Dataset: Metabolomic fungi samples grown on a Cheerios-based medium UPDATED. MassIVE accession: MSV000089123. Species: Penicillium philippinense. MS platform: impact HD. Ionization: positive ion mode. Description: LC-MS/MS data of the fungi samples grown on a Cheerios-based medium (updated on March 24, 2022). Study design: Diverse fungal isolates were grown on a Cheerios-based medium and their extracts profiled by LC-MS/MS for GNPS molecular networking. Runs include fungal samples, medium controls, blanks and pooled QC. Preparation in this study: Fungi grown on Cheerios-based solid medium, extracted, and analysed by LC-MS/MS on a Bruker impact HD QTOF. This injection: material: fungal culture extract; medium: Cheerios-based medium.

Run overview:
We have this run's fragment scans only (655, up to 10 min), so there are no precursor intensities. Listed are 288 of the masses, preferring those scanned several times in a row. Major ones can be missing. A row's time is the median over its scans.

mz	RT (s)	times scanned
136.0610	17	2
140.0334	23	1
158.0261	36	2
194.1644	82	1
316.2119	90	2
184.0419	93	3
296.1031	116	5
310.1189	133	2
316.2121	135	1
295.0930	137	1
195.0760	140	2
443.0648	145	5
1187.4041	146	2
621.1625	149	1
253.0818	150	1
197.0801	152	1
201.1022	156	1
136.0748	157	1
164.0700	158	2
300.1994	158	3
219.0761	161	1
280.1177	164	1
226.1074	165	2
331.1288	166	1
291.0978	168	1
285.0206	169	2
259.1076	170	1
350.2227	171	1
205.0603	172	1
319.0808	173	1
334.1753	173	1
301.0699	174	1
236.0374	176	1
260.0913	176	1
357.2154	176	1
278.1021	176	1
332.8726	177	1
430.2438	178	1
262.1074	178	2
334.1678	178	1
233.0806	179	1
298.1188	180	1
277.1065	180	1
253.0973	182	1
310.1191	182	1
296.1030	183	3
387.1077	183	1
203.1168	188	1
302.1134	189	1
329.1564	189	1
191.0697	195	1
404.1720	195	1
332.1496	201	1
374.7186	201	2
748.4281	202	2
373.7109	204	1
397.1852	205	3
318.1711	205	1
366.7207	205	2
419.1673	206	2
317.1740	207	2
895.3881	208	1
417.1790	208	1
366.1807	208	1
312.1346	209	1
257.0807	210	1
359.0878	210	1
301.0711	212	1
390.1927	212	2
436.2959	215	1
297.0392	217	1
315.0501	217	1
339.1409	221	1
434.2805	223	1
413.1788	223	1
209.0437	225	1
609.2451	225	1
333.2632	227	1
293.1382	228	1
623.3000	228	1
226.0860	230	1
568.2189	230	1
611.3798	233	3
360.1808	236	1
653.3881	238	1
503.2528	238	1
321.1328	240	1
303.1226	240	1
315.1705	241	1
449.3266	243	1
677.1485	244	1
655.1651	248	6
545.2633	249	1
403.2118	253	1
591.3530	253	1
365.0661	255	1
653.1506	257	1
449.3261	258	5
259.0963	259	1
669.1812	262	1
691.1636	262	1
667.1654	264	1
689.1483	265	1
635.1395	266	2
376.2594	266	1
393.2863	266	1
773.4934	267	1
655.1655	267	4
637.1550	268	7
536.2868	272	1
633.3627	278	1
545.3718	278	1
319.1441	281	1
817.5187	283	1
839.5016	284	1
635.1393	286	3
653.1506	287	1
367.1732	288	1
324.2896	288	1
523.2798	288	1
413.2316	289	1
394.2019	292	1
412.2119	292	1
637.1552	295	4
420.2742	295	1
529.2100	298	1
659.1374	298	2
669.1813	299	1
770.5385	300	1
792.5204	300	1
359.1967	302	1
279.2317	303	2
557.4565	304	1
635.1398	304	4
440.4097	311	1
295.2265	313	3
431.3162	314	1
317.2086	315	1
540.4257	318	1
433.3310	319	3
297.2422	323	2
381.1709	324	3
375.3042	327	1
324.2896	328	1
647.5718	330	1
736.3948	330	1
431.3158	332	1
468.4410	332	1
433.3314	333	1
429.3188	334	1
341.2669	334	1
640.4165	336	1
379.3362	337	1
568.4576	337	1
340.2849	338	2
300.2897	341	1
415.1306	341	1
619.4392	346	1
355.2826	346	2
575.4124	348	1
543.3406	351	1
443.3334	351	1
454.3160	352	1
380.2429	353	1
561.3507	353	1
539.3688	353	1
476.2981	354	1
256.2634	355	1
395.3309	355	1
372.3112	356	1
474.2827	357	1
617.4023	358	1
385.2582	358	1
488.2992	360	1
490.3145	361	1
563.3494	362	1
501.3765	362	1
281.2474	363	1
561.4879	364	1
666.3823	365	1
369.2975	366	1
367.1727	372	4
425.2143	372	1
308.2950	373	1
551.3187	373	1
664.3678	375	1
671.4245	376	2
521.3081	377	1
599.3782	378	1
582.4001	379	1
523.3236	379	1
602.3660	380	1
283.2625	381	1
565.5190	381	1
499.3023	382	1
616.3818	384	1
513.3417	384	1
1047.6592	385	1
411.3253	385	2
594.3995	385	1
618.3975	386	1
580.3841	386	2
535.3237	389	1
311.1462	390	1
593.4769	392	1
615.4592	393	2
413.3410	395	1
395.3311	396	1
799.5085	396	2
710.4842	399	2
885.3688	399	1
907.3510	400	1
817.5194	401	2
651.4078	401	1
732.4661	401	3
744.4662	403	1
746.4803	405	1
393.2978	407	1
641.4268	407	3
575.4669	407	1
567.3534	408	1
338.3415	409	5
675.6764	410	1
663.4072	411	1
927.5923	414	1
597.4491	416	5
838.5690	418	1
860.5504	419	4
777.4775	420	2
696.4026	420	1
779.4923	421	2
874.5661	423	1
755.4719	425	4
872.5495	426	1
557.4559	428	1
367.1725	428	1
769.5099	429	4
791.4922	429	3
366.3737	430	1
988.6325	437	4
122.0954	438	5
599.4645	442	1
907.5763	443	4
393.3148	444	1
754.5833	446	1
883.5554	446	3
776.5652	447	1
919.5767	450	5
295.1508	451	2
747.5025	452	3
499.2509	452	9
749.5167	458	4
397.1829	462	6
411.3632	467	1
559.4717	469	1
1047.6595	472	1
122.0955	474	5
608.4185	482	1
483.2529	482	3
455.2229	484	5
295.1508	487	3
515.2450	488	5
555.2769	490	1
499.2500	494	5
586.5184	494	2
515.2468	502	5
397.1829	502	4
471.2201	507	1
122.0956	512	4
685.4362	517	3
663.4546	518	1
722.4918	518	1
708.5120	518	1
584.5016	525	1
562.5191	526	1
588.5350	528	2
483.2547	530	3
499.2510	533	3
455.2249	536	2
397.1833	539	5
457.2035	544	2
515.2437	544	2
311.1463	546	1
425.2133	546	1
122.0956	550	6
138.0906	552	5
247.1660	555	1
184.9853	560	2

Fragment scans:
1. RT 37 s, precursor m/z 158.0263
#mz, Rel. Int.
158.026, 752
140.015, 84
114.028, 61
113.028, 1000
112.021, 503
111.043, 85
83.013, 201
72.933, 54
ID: Precursor loses CH2O2 to 112.021. Likely Cc1ncsc1CC(=O)O (C6H7NO2S, [M+H]+).
Ranked candidates for C6H7NO2S [M+H]+:
  Cc1ncsc1CC(=O)O 0.73
  none of these 0.27

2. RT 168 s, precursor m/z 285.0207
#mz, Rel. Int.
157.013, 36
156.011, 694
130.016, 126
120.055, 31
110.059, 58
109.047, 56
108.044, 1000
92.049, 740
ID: Putatively Sulfachloropyridazine (C10H9ClN4O2S, [M+H]+): Nc1ccc(S(=O)(=O)Nc2ccc(Cl)nn2)cc1

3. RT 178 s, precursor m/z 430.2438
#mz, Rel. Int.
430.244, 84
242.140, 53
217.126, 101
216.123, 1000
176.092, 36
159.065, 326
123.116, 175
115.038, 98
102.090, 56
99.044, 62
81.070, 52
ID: Likely COC(=O)CCC(=O)OCCN1C(C)(C)CC(OC(=O)CCC(=O)OC)CC1(C)C (C21H35NO8, [M+H]+). Class: Carboxylic acids and derivatives.
Ranked candidates for C21H35NO8 [M+H]+:
  COC(=O)CCC(=O)OCCN1C(C)(C)CC(OC(=O)CCC(=O)OC)CC1(C)C 0.78
  none of these 0.22

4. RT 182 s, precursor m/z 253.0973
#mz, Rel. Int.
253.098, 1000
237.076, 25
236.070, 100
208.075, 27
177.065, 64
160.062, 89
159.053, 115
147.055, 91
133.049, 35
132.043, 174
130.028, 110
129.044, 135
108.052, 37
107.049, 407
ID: Tentative: 2-[(4-hydroxyphenyl)methyl]-3,4-dihydroquinazolin-4-one (C15H12N2O2, [M+H]+), c1(Cc2nc3ccccc3c(=O)[nH]2)ccc(O)cc1, or a close isomer.

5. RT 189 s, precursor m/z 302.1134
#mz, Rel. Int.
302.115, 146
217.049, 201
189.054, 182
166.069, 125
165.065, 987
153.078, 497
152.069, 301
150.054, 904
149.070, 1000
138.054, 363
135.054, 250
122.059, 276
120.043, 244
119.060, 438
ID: [M+H]+ of C15H15N3O4; a weak lead is Cc1ncc(CO)c(C=NNc2ccc(C(=O)O)cc2)c1O or something close to it.
Ranked candidates for C15H15N3O4 [M+H]+:
  Cc1ncc(CO)c(C=NNc2ccc(C(=O)O)cc2)c1O 0.33
  Cc1ncc(CO)c(C=NN=Cc2ccc(O)c(O)c2)c1O 0.10
  Cc1ncc(CO)c(C=NNC(=O)c2ccc(O)cc2)c1O 0.08
  none of these 0.49

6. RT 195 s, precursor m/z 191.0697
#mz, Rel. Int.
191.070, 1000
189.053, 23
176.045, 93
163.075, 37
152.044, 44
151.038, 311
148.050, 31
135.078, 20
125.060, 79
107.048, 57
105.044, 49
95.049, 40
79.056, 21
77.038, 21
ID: Precursor loses CO to 163.075. [M+H]+ of C11H10O3; best candidate, uncertain: Altechromone A, Cc1cc(=O)c2c(C)cc(O)cc2o1. Class: Benzopyrans.
Ranked candidates for C11H10O3 [M+H]+:
  Altechromone A, Cc1cc(=O)c2c(C)cc(O)cc2o1 0.52
  7-Hydroxy-3,5-dimethyl-1H-isochromen-1-one, Cc1cc2c(C)cc(O)cc2c(=O)o1 0.07
  6-hydroxy-2,7-dimethylchromen-4-one, Cc1cc(=O)c2cc(O)c(C)cc2o1 0.07
  7-hydroxy-2,8-dimethylchromen-4-one, Cc1cc(=O)c2ccc(O)c(C)c2o1 0.07
  none of these 0.27

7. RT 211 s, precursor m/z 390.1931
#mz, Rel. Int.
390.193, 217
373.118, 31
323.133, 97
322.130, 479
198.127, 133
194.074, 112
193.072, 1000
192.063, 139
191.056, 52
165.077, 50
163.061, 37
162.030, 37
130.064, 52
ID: [M+H]+, C22H23N5O2, c1ncc(C=C2N=C(O)C3CC4(C(C)(C)C=C)c5ccccc5NC4N3C2=O)[nH]1, Roquefortine C [level 2]

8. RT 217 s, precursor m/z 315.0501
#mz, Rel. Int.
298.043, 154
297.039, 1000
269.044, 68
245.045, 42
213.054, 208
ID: Level 2: Endocrocin | C16H10O7 | [M+H]+ | Cc1cc2c(c(O)c1C(=O)O)C(=O)c1c(O)cc(O)cc1C2=O

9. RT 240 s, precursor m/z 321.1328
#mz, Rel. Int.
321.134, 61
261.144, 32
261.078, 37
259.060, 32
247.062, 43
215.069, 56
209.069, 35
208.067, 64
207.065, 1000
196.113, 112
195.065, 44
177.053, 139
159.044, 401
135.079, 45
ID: Likely mycophenolic acid, COc1c(C)c2c(c(O)c1CC=C(C)CCC(=O)O)C(=O)OC2 (C17H20O6, [M+H]+). Class: Isocoumarans.
Ranked candidates for C17H20O6 [M+H]+:
  mycophenolic acid, COc1c(C)c2c(c(O)c1CC=C(C)CCC(=O)O)C(=O)OC2 0.80
  none of these 0.20

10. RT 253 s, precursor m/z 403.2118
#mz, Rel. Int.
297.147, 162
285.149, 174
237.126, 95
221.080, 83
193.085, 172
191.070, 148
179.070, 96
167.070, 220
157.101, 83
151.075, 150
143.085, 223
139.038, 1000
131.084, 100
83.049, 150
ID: Likely Citreoviridin, COc1cc(=O)oc(C=CC=CC=CC(C)=CC2(C)OC(C)C(C)(O)C2O)c1C or a close isomer (C23H30O6, [M+H]+).
Ranked candidates for C23H30O6 [M+H]+:
  Citreoviridin, COc1cc(=O)oc(C=CC=CC=CC(C)=CC2(C)OC(C)C(C)(O)C2O)c1C 0.48
  Citreoviridin 1b, COc1cc(C=CC=CC=CC(C)=CC2(C)OC(C)C(C)(O)C2O)oc(=O)c1C 0.24
  none of these 0.28

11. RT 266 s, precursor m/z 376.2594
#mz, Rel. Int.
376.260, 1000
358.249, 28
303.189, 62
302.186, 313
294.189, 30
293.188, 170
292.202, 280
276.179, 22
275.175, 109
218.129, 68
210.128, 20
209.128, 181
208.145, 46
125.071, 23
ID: Likely CC(C)(C)C(=O)Nc1cc(NC(=O)C(C)(C)C)cc(NC(=O)C(C)(C)C)c1 (C21H33N3O3, [M+H]+).
Ranked candidates for C21H33N3O3 [M+H]+:
  CC(C)(C)C(=O)Nc1cc(NC(=O)C(C)(C)C)cc(NC(=O)C(C)(C)C)c1 0.71
  none of these 0.29

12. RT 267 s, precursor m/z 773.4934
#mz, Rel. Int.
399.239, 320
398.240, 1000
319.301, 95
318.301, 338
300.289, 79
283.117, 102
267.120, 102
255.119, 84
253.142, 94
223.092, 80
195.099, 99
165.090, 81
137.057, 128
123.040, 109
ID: Comes out with scan 11, and together they fit one molecule, C21H33N3O3, as [M+H]+ there and [2M+Na]+ here. [2M+Na]+ of C21H33N3O3; best candidate, uncertain: CC(C)(C)C(=O)Nc1cc(NC(=O)C(C)(C)C)cc(NC(=O)C(C)(C)C)c1. This ion alone may not settle the call.

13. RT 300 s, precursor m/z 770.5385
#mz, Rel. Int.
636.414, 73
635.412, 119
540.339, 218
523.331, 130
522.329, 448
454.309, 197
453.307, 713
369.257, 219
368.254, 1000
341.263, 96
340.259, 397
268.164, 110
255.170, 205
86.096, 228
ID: [M+H]+ of C38H71N7O9; a weak lead is CCCCCCCC(=O)NCC(=O)NC(C)C(=O)NC(CC(C)C)C(=O)NC(C)(C)C(=O)NC(CO)C(=O)NC(C(=O)NC(CO)CC(C)C)C(C)CC or something close to it.
Ranked candidates for C38H71N7O9 [M+H]+:
  CCCCCCCC(=O)NCC(=O)NC(C)C(=O)NC(CC(C)C)C(=O)NC(C)(C)C(=O)NC(CO)C(=O)NC(C(=O)NC(CO)CC(C)C)C(C)CC 0.23
  none of these 0.77

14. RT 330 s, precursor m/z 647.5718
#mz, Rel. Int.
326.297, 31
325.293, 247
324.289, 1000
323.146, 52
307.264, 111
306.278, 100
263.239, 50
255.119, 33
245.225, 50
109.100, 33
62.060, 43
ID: Likely the lipid NAE 18:2 (C20H37NO2, [2M+H]+). This ion alone may not settle the call.

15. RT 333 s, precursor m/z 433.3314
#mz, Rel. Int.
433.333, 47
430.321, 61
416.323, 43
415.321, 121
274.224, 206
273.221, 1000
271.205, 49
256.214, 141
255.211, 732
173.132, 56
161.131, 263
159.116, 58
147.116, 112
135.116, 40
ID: [M+H]+ of C27H44O4; a weak lead is Barbourgenin, CC1C2C(CC3C4CCC5CC(O)CCC5(C)C4CCC32C)OC12CCC(CO)CO2 or something close to it.

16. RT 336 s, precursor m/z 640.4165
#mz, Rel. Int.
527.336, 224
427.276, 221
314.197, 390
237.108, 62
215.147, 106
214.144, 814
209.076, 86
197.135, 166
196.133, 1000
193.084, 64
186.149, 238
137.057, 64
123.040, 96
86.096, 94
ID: [M+H]+ of C33H57N3O9; best candidate, uncertain: Enniatin B, CC(C)C1OC(=O)C(C(C)C)N(C)C(=O)C(C(C)C)OC(=O)C(C(C)C)N(C)C(=O)C(C(C)C)OC(=O)C(C(C)C)N(C)C1=O.
Ranked candidates for C33H57N3O9 [M+H]+:
  Enniatin B, CC(C)C1OC(=O)C(C(C)C)N(C)C(=O)C(C(C)C)OC(=O)C(C(C)C)N(C)C(=O)C(C(C)C)OC(=O)C(C(C)C)N(C)C1=O 0.61
  CCC(C)C1OC(=O)C(C(C)C)NC(=O)C(C(C)C)OC(=O)C(C(C)C)N(C)C(=O)C(C(C)C)OC(=O)C(C(C)C)N(C)C1=O 0.06
  CCCC1OC(=O)C(C(C)C)N(C)C(=O)C(CCC)OC(=O)C(C(C)C)N(C)C(=O)C(CCC)OC(=O)C(C(C)C)N(C)C1=O 0.06
  none of these 0.27

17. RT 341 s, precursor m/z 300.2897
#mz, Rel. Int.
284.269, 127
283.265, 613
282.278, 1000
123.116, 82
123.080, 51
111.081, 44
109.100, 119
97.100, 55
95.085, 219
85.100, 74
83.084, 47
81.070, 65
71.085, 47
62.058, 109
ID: Precursor loses H2O to 282.278. Likely Palmitoylethanolamide, CCCCCCCCCCCCCCCC(=O)NCCO or a close isomer (C18H37NO2, [M+H]+). Class: Organonitrogen compounds.

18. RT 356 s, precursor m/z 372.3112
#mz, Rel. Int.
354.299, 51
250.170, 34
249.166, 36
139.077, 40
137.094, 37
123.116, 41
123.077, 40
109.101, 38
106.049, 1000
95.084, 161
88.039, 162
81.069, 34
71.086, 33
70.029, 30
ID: C21H41NO4, [M+H]+: Ser-C18:0 or an isomer (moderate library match). CCCCCCCCCCCCCCCCCC(=O)NC(CO)C(=O)O Branching and double-bond position are not determined by this spectrum.

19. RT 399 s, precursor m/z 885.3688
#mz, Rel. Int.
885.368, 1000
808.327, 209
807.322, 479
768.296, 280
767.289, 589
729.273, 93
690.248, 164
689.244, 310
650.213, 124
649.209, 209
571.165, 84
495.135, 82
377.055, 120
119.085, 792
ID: [M+H]+ of C53H58O8P2; best candidate, uncertain: CC(C)(c1ccccc1)c1ccc(OP2(=O)OCC3(CO2)COP(=O)(Oc2ccc(C(C)(C)c4ccccc4)cc2C(C)(C)c2ccccc2)OC3)c(C(C)(C)c2ccccc2)c1.
Ranked candidates for C53H58O8P2 [M+H]+:
  CC(C)(c1ccccc1)c1ccc(OP2(=O)OCC3(CO2)COP(=O)(Oc2ccc(C(C)(C)c4ccccc4)cc2C(C)(C)c2ccccc2)OC3)c(C(C)(C)c2ccccc2)c1 0.55
  none of these 0.45

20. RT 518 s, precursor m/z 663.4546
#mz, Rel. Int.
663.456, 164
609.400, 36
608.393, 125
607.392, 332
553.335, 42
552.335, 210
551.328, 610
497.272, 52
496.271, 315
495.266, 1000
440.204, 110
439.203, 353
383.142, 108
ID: Neutral formula C42H63O4P ([M+H]+); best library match Tris(2,4-di-tert-butylphenyl)phosphate, SMILES CC(C)(C)c1ccc(OP(=O)(Oc2ccc(C(C)(C)C)cc2C(C)(C)C)Oc2ccc(C(C)(C)C)cc2C(C)(C)C)c(C(C)(C)C)c1.

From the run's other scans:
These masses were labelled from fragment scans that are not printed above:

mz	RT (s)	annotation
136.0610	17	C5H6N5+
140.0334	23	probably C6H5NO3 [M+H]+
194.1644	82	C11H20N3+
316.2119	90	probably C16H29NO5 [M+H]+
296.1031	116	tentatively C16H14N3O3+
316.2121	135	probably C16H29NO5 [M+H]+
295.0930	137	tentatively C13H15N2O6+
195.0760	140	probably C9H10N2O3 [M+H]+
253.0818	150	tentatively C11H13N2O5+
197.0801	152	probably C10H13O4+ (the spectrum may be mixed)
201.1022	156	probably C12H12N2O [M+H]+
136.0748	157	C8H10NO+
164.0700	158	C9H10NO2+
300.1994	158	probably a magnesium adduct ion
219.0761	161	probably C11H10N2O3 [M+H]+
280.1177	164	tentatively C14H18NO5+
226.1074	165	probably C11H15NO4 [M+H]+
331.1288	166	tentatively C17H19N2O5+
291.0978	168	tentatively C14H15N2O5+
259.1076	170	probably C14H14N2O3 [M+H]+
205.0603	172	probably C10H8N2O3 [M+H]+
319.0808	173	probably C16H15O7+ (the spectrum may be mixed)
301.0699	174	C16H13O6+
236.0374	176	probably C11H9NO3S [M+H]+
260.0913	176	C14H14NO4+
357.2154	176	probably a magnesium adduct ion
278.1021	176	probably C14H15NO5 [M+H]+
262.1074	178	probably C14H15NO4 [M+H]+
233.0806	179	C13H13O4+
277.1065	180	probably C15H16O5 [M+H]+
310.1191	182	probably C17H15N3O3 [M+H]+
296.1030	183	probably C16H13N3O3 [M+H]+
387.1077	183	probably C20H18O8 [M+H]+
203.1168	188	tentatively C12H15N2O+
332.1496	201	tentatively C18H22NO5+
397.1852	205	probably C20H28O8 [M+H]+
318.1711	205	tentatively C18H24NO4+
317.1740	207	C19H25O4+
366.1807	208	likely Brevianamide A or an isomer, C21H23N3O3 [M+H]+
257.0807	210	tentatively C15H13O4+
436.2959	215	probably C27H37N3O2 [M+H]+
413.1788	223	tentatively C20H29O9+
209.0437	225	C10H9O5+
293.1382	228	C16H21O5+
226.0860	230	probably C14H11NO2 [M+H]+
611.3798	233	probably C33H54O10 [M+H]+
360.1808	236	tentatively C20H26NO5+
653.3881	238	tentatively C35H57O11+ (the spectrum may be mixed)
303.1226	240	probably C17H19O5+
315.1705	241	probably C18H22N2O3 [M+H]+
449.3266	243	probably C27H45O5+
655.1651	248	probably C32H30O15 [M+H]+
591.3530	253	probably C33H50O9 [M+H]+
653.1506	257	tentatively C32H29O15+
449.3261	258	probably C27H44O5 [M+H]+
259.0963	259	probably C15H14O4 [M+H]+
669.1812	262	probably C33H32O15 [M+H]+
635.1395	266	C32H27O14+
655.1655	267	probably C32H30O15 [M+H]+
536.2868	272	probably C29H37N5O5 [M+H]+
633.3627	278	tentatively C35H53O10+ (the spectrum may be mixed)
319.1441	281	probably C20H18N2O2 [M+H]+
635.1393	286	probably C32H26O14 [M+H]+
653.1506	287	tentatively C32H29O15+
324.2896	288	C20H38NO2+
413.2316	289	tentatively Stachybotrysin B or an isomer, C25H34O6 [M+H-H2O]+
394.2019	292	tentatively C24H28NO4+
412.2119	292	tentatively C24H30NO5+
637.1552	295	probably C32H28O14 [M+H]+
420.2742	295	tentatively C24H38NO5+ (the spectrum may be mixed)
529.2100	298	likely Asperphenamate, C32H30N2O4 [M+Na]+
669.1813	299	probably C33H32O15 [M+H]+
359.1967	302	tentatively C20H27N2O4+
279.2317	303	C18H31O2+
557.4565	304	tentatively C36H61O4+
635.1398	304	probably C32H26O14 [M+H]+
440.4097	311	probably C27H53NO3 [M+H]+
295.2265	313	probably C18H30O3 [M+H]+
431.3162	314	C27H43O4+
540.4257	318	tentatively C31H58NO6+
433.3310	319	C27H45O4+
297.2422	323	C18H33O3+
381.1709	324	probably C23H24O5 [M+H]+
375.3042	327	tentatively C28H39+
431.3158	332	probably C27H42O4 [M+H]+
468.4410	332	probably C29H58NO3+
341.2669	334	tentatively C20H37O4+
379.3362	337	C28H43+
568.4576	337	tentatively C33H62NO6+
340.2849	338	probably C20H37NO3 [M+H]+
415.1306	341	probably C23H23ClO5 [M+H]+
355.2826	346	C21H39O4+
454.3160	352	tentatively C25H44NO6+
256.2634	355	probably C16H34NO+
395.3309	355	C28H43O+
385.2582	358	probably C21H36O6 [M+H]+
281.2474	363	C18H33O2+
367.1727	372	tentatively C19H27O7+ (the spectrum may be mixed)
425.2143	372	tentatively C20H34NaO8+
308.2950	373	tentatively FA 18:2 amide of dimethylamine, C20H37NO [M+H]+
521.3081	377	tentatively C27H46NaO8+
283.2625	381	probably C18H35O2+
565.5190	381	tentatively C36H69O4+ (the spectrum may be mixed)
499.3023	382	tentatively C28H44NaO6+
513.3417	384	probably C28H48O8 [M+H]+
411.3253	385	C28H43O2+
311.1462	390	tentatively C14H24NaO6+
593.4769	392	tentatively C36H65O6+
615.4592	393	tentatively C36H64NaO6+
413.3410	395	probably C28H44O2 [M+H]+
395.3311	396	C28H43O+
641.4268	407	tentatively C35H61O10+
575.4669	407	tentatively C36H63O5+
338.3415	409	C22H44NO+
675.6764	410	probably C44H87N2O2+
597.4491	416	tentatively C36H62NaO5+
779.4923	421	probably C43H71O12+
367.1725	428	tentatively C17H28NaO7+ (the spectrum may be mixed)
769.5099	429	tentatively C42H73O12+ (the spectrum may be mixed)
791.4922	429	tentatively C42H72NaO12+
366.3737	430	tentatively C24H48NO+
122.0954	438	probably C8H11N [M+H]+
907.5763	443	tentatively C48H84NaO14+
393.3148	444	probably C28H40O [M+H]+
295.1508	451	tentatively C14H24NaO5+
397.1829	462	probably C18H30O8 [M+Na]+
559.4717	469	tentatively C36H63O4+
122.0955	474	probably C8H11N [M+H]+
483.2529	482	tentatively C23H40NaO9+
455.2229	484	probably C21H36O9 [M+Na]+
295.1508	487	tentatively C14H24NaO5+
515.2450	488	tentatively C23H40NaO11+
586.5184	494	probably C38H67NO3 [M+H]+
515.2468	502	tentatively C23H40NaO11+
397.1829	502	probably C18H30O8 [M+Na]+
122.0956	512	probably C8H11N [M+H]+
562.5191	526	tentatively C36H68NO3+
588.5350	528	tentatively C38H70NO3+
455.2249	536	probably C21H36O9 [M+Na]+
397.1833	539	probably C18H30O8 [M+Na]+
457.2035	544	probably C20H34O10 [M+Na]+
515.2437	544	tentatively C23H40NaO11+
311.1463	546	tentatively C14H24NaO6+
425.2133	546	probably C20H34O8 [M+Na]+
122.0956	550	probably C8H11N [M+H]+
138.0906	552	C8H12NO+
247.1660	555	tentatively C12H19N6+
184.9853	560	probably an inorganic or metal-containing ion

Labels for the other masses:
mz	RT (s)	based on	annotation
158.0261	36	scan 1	likely Cc1ncsc1CC(=O)O, C6H7NO2S [M+H]+
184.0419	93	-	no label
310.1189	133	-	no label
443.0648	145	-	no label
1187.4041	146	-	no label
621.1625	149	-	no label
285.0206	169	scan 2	putatively Sulfachloropyridazine, C10H9ClN4O2S [M+H]+, often an added standard
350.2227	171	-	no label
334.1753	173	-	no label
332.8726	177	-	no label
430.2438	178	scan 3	likely COC(=O)CCC(=O)OCCN1C(C)(C)CC(OC(=O)CCC(=O)OC)CC1(C)C, C21H35NO8 [M+H]+, usually a lab contaminant
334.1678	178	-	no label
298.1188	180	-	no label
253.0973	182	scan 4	tentatively 2-[(4-hydroxyphenyl)methyl]-3,4-dihydroquinazolin-4-one or an isomer, C15H12N2O2 [M+H]+
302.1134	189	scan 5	tentatively Cc1ncc(CO)c(C=NNc2ccc(C(=O)O)cc2)c1O or an isomer, C15H15N3O4 [M+H]+
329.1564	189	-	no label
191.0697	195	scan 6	tentatively Altechromone A, C11H10O3 [M+H]+
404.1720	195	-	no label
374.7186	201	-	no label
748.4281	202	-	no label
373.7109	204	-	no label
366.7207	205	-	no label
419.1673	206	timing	probably [M+Na]+ of the molecule that gives 397.1852 (C20H28O8)
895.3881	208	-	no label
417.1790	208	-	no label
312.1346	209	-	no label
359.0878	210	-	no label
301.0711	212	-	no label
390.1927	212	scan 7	putatively Roquefortine C, C22H23N5O2 [M+H]+
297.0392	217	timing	probably [M+H-H2O]+ of the molecule that gives 315.0501 (putatively Endocrocin)
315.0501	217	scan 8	putatively Endocrocin, C16H10O7 [M+H]+
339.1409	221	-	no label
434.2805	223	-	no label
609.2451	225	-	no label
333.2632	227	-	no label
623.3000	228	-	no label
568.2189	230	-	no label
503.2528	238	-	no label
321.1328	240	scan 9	likely mycophenolic acid, C17H20O6 [M+H]+
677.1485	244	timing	probably [M+Na]+ of the molecule that gives 655.1651 (C32H30O15)
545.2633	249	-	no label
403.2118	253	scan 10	likely Citreoviridin or an isomer, C23H30O6 [M+H]+
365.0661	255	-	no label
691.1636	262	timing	probably [M+Na]+ of the molecule that gives 669.1812 (C33H32O15)
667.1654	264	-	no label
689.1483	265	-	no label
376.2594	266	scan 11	likely CC(C)(C)C(=O)Nc1cc(NC(=O)C(C)(C)C)cc(NC(=O)C(C)(C)C)c1, C21H33N3O3 [M+H]+, usually a lab contaminant
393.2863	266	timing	probably [M+NH4]+ of the molecule that gives 376.2594 (C21H33N3O3), usually a lab contaminant
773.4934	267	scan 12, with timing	probably [2M+Na]+ of the molecule that gives 376.2594 (C21H33N3O3), usually a lab contaminant
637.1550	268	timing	probably [M+H-H2O]+ of the molecule that gives 655.1655 (C32H30O15)
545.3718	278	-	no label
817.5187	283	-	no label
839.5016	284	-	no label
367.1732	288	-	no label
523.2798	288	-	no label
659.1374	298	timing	probably [M+Na]+ of the molecule that gives 637.1552 (C32H28O14)
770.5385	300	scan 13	tentatively CCCCCCCC(=O)NCC(=O)NC(C)C(=O)NC(CC(C)C)C(=O)NC(C)(C)C(=O)NC(CO)C(=O)NC(C(=O)NC(CO)CC(C)C)C(C)CC or an isomer, C38H71N7O9 [M+H]+
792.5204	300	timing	probably [M+Na]+ of the molecule that gives 770.5385 (C38H71N7O9)
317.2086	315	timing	probably [M+Na]+ of the molecule that gives 295.2265 (C18H30O3)
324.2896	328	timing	probably [M+H]+ of the molecule that gives 647.5718 (likely NAE 18:2)
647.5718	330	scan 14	likely NAE 18:2, C20H37NO2 [2M+H]+
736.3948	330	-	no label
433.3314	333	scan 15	tentatively Barbourgenin or an isomer, C27H44O4 [M+H]+
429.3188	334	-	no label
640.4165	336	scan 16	tentatively Enniatin B, C33H57N3O9 [M+H]+
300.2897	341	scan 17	likely Palmitoylethanolamide or an isomer, C18H37NO2 [M+H]+
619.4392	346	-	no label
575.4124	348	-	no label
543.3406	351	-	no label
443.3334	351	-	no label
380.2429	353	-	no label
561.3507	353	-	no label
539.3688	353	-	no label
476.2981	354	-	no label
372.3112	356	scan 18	tentatively Ser-C18:0 or an isomer, C21H41NO4 [M+H]+
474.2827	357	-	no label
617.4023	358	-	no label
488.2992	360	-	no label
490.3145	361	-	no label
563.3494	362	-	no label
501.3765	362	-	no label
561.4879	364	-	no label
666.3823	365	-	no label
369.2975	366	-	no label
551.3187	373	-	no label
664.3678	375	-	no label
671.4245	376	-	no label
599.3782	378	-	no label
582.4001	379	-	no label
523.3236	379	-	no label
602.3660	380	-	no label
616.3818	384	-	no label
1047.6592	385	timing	probably [2M+Na]+ of the molecule that gives 513.3417 (C28H48O8)
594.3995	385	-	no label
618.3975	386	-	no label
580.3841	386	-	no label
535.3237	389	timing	probably [M+Na]+ of the molecule that gives 513.3417 (C28H48O8)
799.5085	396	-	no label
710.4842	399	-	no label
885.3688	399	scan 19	tentatively CC(C)(c1ccccc1)c1ccc(OP2(=O)OCC3(CO2)COP(=O)(Oc2ccc(C(C)(C)c4ccccc4)cc2C(C)(C)c2ccccc2)OC3)c(C(C)(C)c2ccccc2)c1, C53H58O8P2 [M+H]+, usually a lab contaminant
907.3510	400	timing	probably [M+Na]+ of the molecule that gives 885.3688 (C53H58O8P2), usually a lab contaminant
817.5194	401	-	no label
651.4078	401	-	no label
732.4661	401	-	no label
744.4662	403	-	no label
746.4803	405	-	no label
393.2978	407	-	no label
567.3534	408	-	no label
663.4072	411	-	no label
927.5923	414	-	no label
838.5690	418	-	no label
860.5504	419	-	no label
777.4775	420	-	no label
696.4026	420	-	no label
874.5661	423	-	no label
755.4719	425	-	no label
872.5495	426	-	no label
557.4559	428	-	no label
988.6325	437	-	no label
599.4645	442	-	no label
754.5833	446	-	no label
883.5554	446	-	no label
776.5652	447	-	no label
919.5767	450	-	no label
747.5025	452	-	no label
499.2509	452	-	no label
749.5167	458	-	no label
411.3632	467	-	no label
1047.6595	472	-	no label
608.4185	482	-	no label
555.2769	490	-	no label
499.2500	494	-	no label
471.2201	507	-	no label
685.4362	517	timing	probably [M+Na]+ of the molecule that gives 663.4546 (putatively Tris(2,4-di-tert-butylphenyl)phosphate), usually a lab contaminant
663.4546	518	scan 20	putatively Tris(2,4-di-tert-butylphenyl)phosphate, C42H63O4P [M+H]+, usually a lab contaminant
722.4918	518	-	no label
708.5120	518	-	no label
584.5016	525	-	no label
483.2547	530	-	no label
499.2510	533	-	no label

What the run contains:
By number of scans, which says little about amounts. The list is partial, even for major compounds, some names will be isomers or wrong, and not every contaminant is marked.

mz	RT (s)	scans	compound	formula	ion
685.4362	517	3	putatively Tris(2,4-di-tert-butylphenyl)phosphate, usually a lab contaminant	C42H63O4P	probably [M+Na]+
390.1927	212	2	putatively Roquefortine C	C22H23N5O2	[M+H]+
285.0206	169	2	putatively Sulfachloropyridazine, often an added standard	C10H9ClN4O2S	[M+H]+
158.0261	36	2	likely Cc1ncsc1CC(=O)O	C6H7NO2S	[M+H]+
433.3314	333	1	tentatively Barbourgenin or an isomer	C27H44O4	[M+H]+
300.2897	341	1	likely Palmitoylethanolamide or an isomer	C18H37NO2	[M+H]+
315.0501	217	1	putatively Endocrocin	C16H10O7	[M+H]+
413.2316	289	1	tentatively Stachybotrysin B or an isomer	C25H34O6	[M+H-H2O]+
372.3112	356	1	tentatively Ser-C18:0 or an isomer	C21H41NO4	[M+H]+
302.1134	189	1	tentatively Cc1ncc(CO)c(C=NNc2ccc(C(=O)O)cc2)c1O or an isomer	C15H15N3O4	[M+H]+
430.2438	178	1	likely COC(=O)CCC(=O)OCCN1C(C)(C)CC(OC(=O)CCC(=O)OC)CC1(C)C, usually a lab contaminant	C21H35NO8	[M+H]+
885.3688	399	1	tentatively CC(C)(c1ccccc1)c1ccc(OP2(=O)OCC3(CO2)COP(=O)(Oc2ccc(C(C)(C)c4ccccc4)cc2C(C)(C)c2ccccc2)OC3)c(C(C)(C)c2ccccc2)c1, usually a lab contaminant	C53H58O8P2	[M+H]+
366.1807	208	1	likely Brevianamide A or an isomer	C21H23N3O3	[M+H]+
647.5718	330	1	likely NAE 18:2	C20H37NO2	[2M+H]+
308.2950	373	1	tentatively FA 18:2 amide of dimethylamine	C20H37NO	[M+H]+
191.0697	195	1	tentatively Altechromone A	C11H10O3	[M+H]+
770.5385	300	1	tentatively CCCCCCCC(=O)NCC(=O)NC(C)C(=O)NC(CC(C)C)C(=O)NC(C)(C)C(=O)NC(CO)C(=O)NC(C(=O)NC(CO)CC(C)C)C(C)CC or an isomer	C38H71N7O9	[M+H]+
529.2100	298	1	likely Asperphenamate	C32H30N2O4	[M+Na]+
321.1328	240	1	likely mycophenolic acid	C17H20O6	[M+H]+
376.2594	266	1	likely CC(C)(C)C(=O)Nc1cc(NC(=O)C(C)(C)C)cc(NC(=O)C(C)(C)C)c1, usually a lab contaminant	C21H33N3O3	[M+H]+
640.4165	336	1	tentatively Enniatin B	C33H57N3O9	[M+H]+
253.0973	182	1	tentatively 2-[(4-hydroxyphenyl)methyl]-3,4-dihydroquinazolin-4-one or an isomer	C15H12N2O2	[M+H]+
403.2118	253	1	likely Citreoviridin or an isomer	C23H30O6	[M+H]+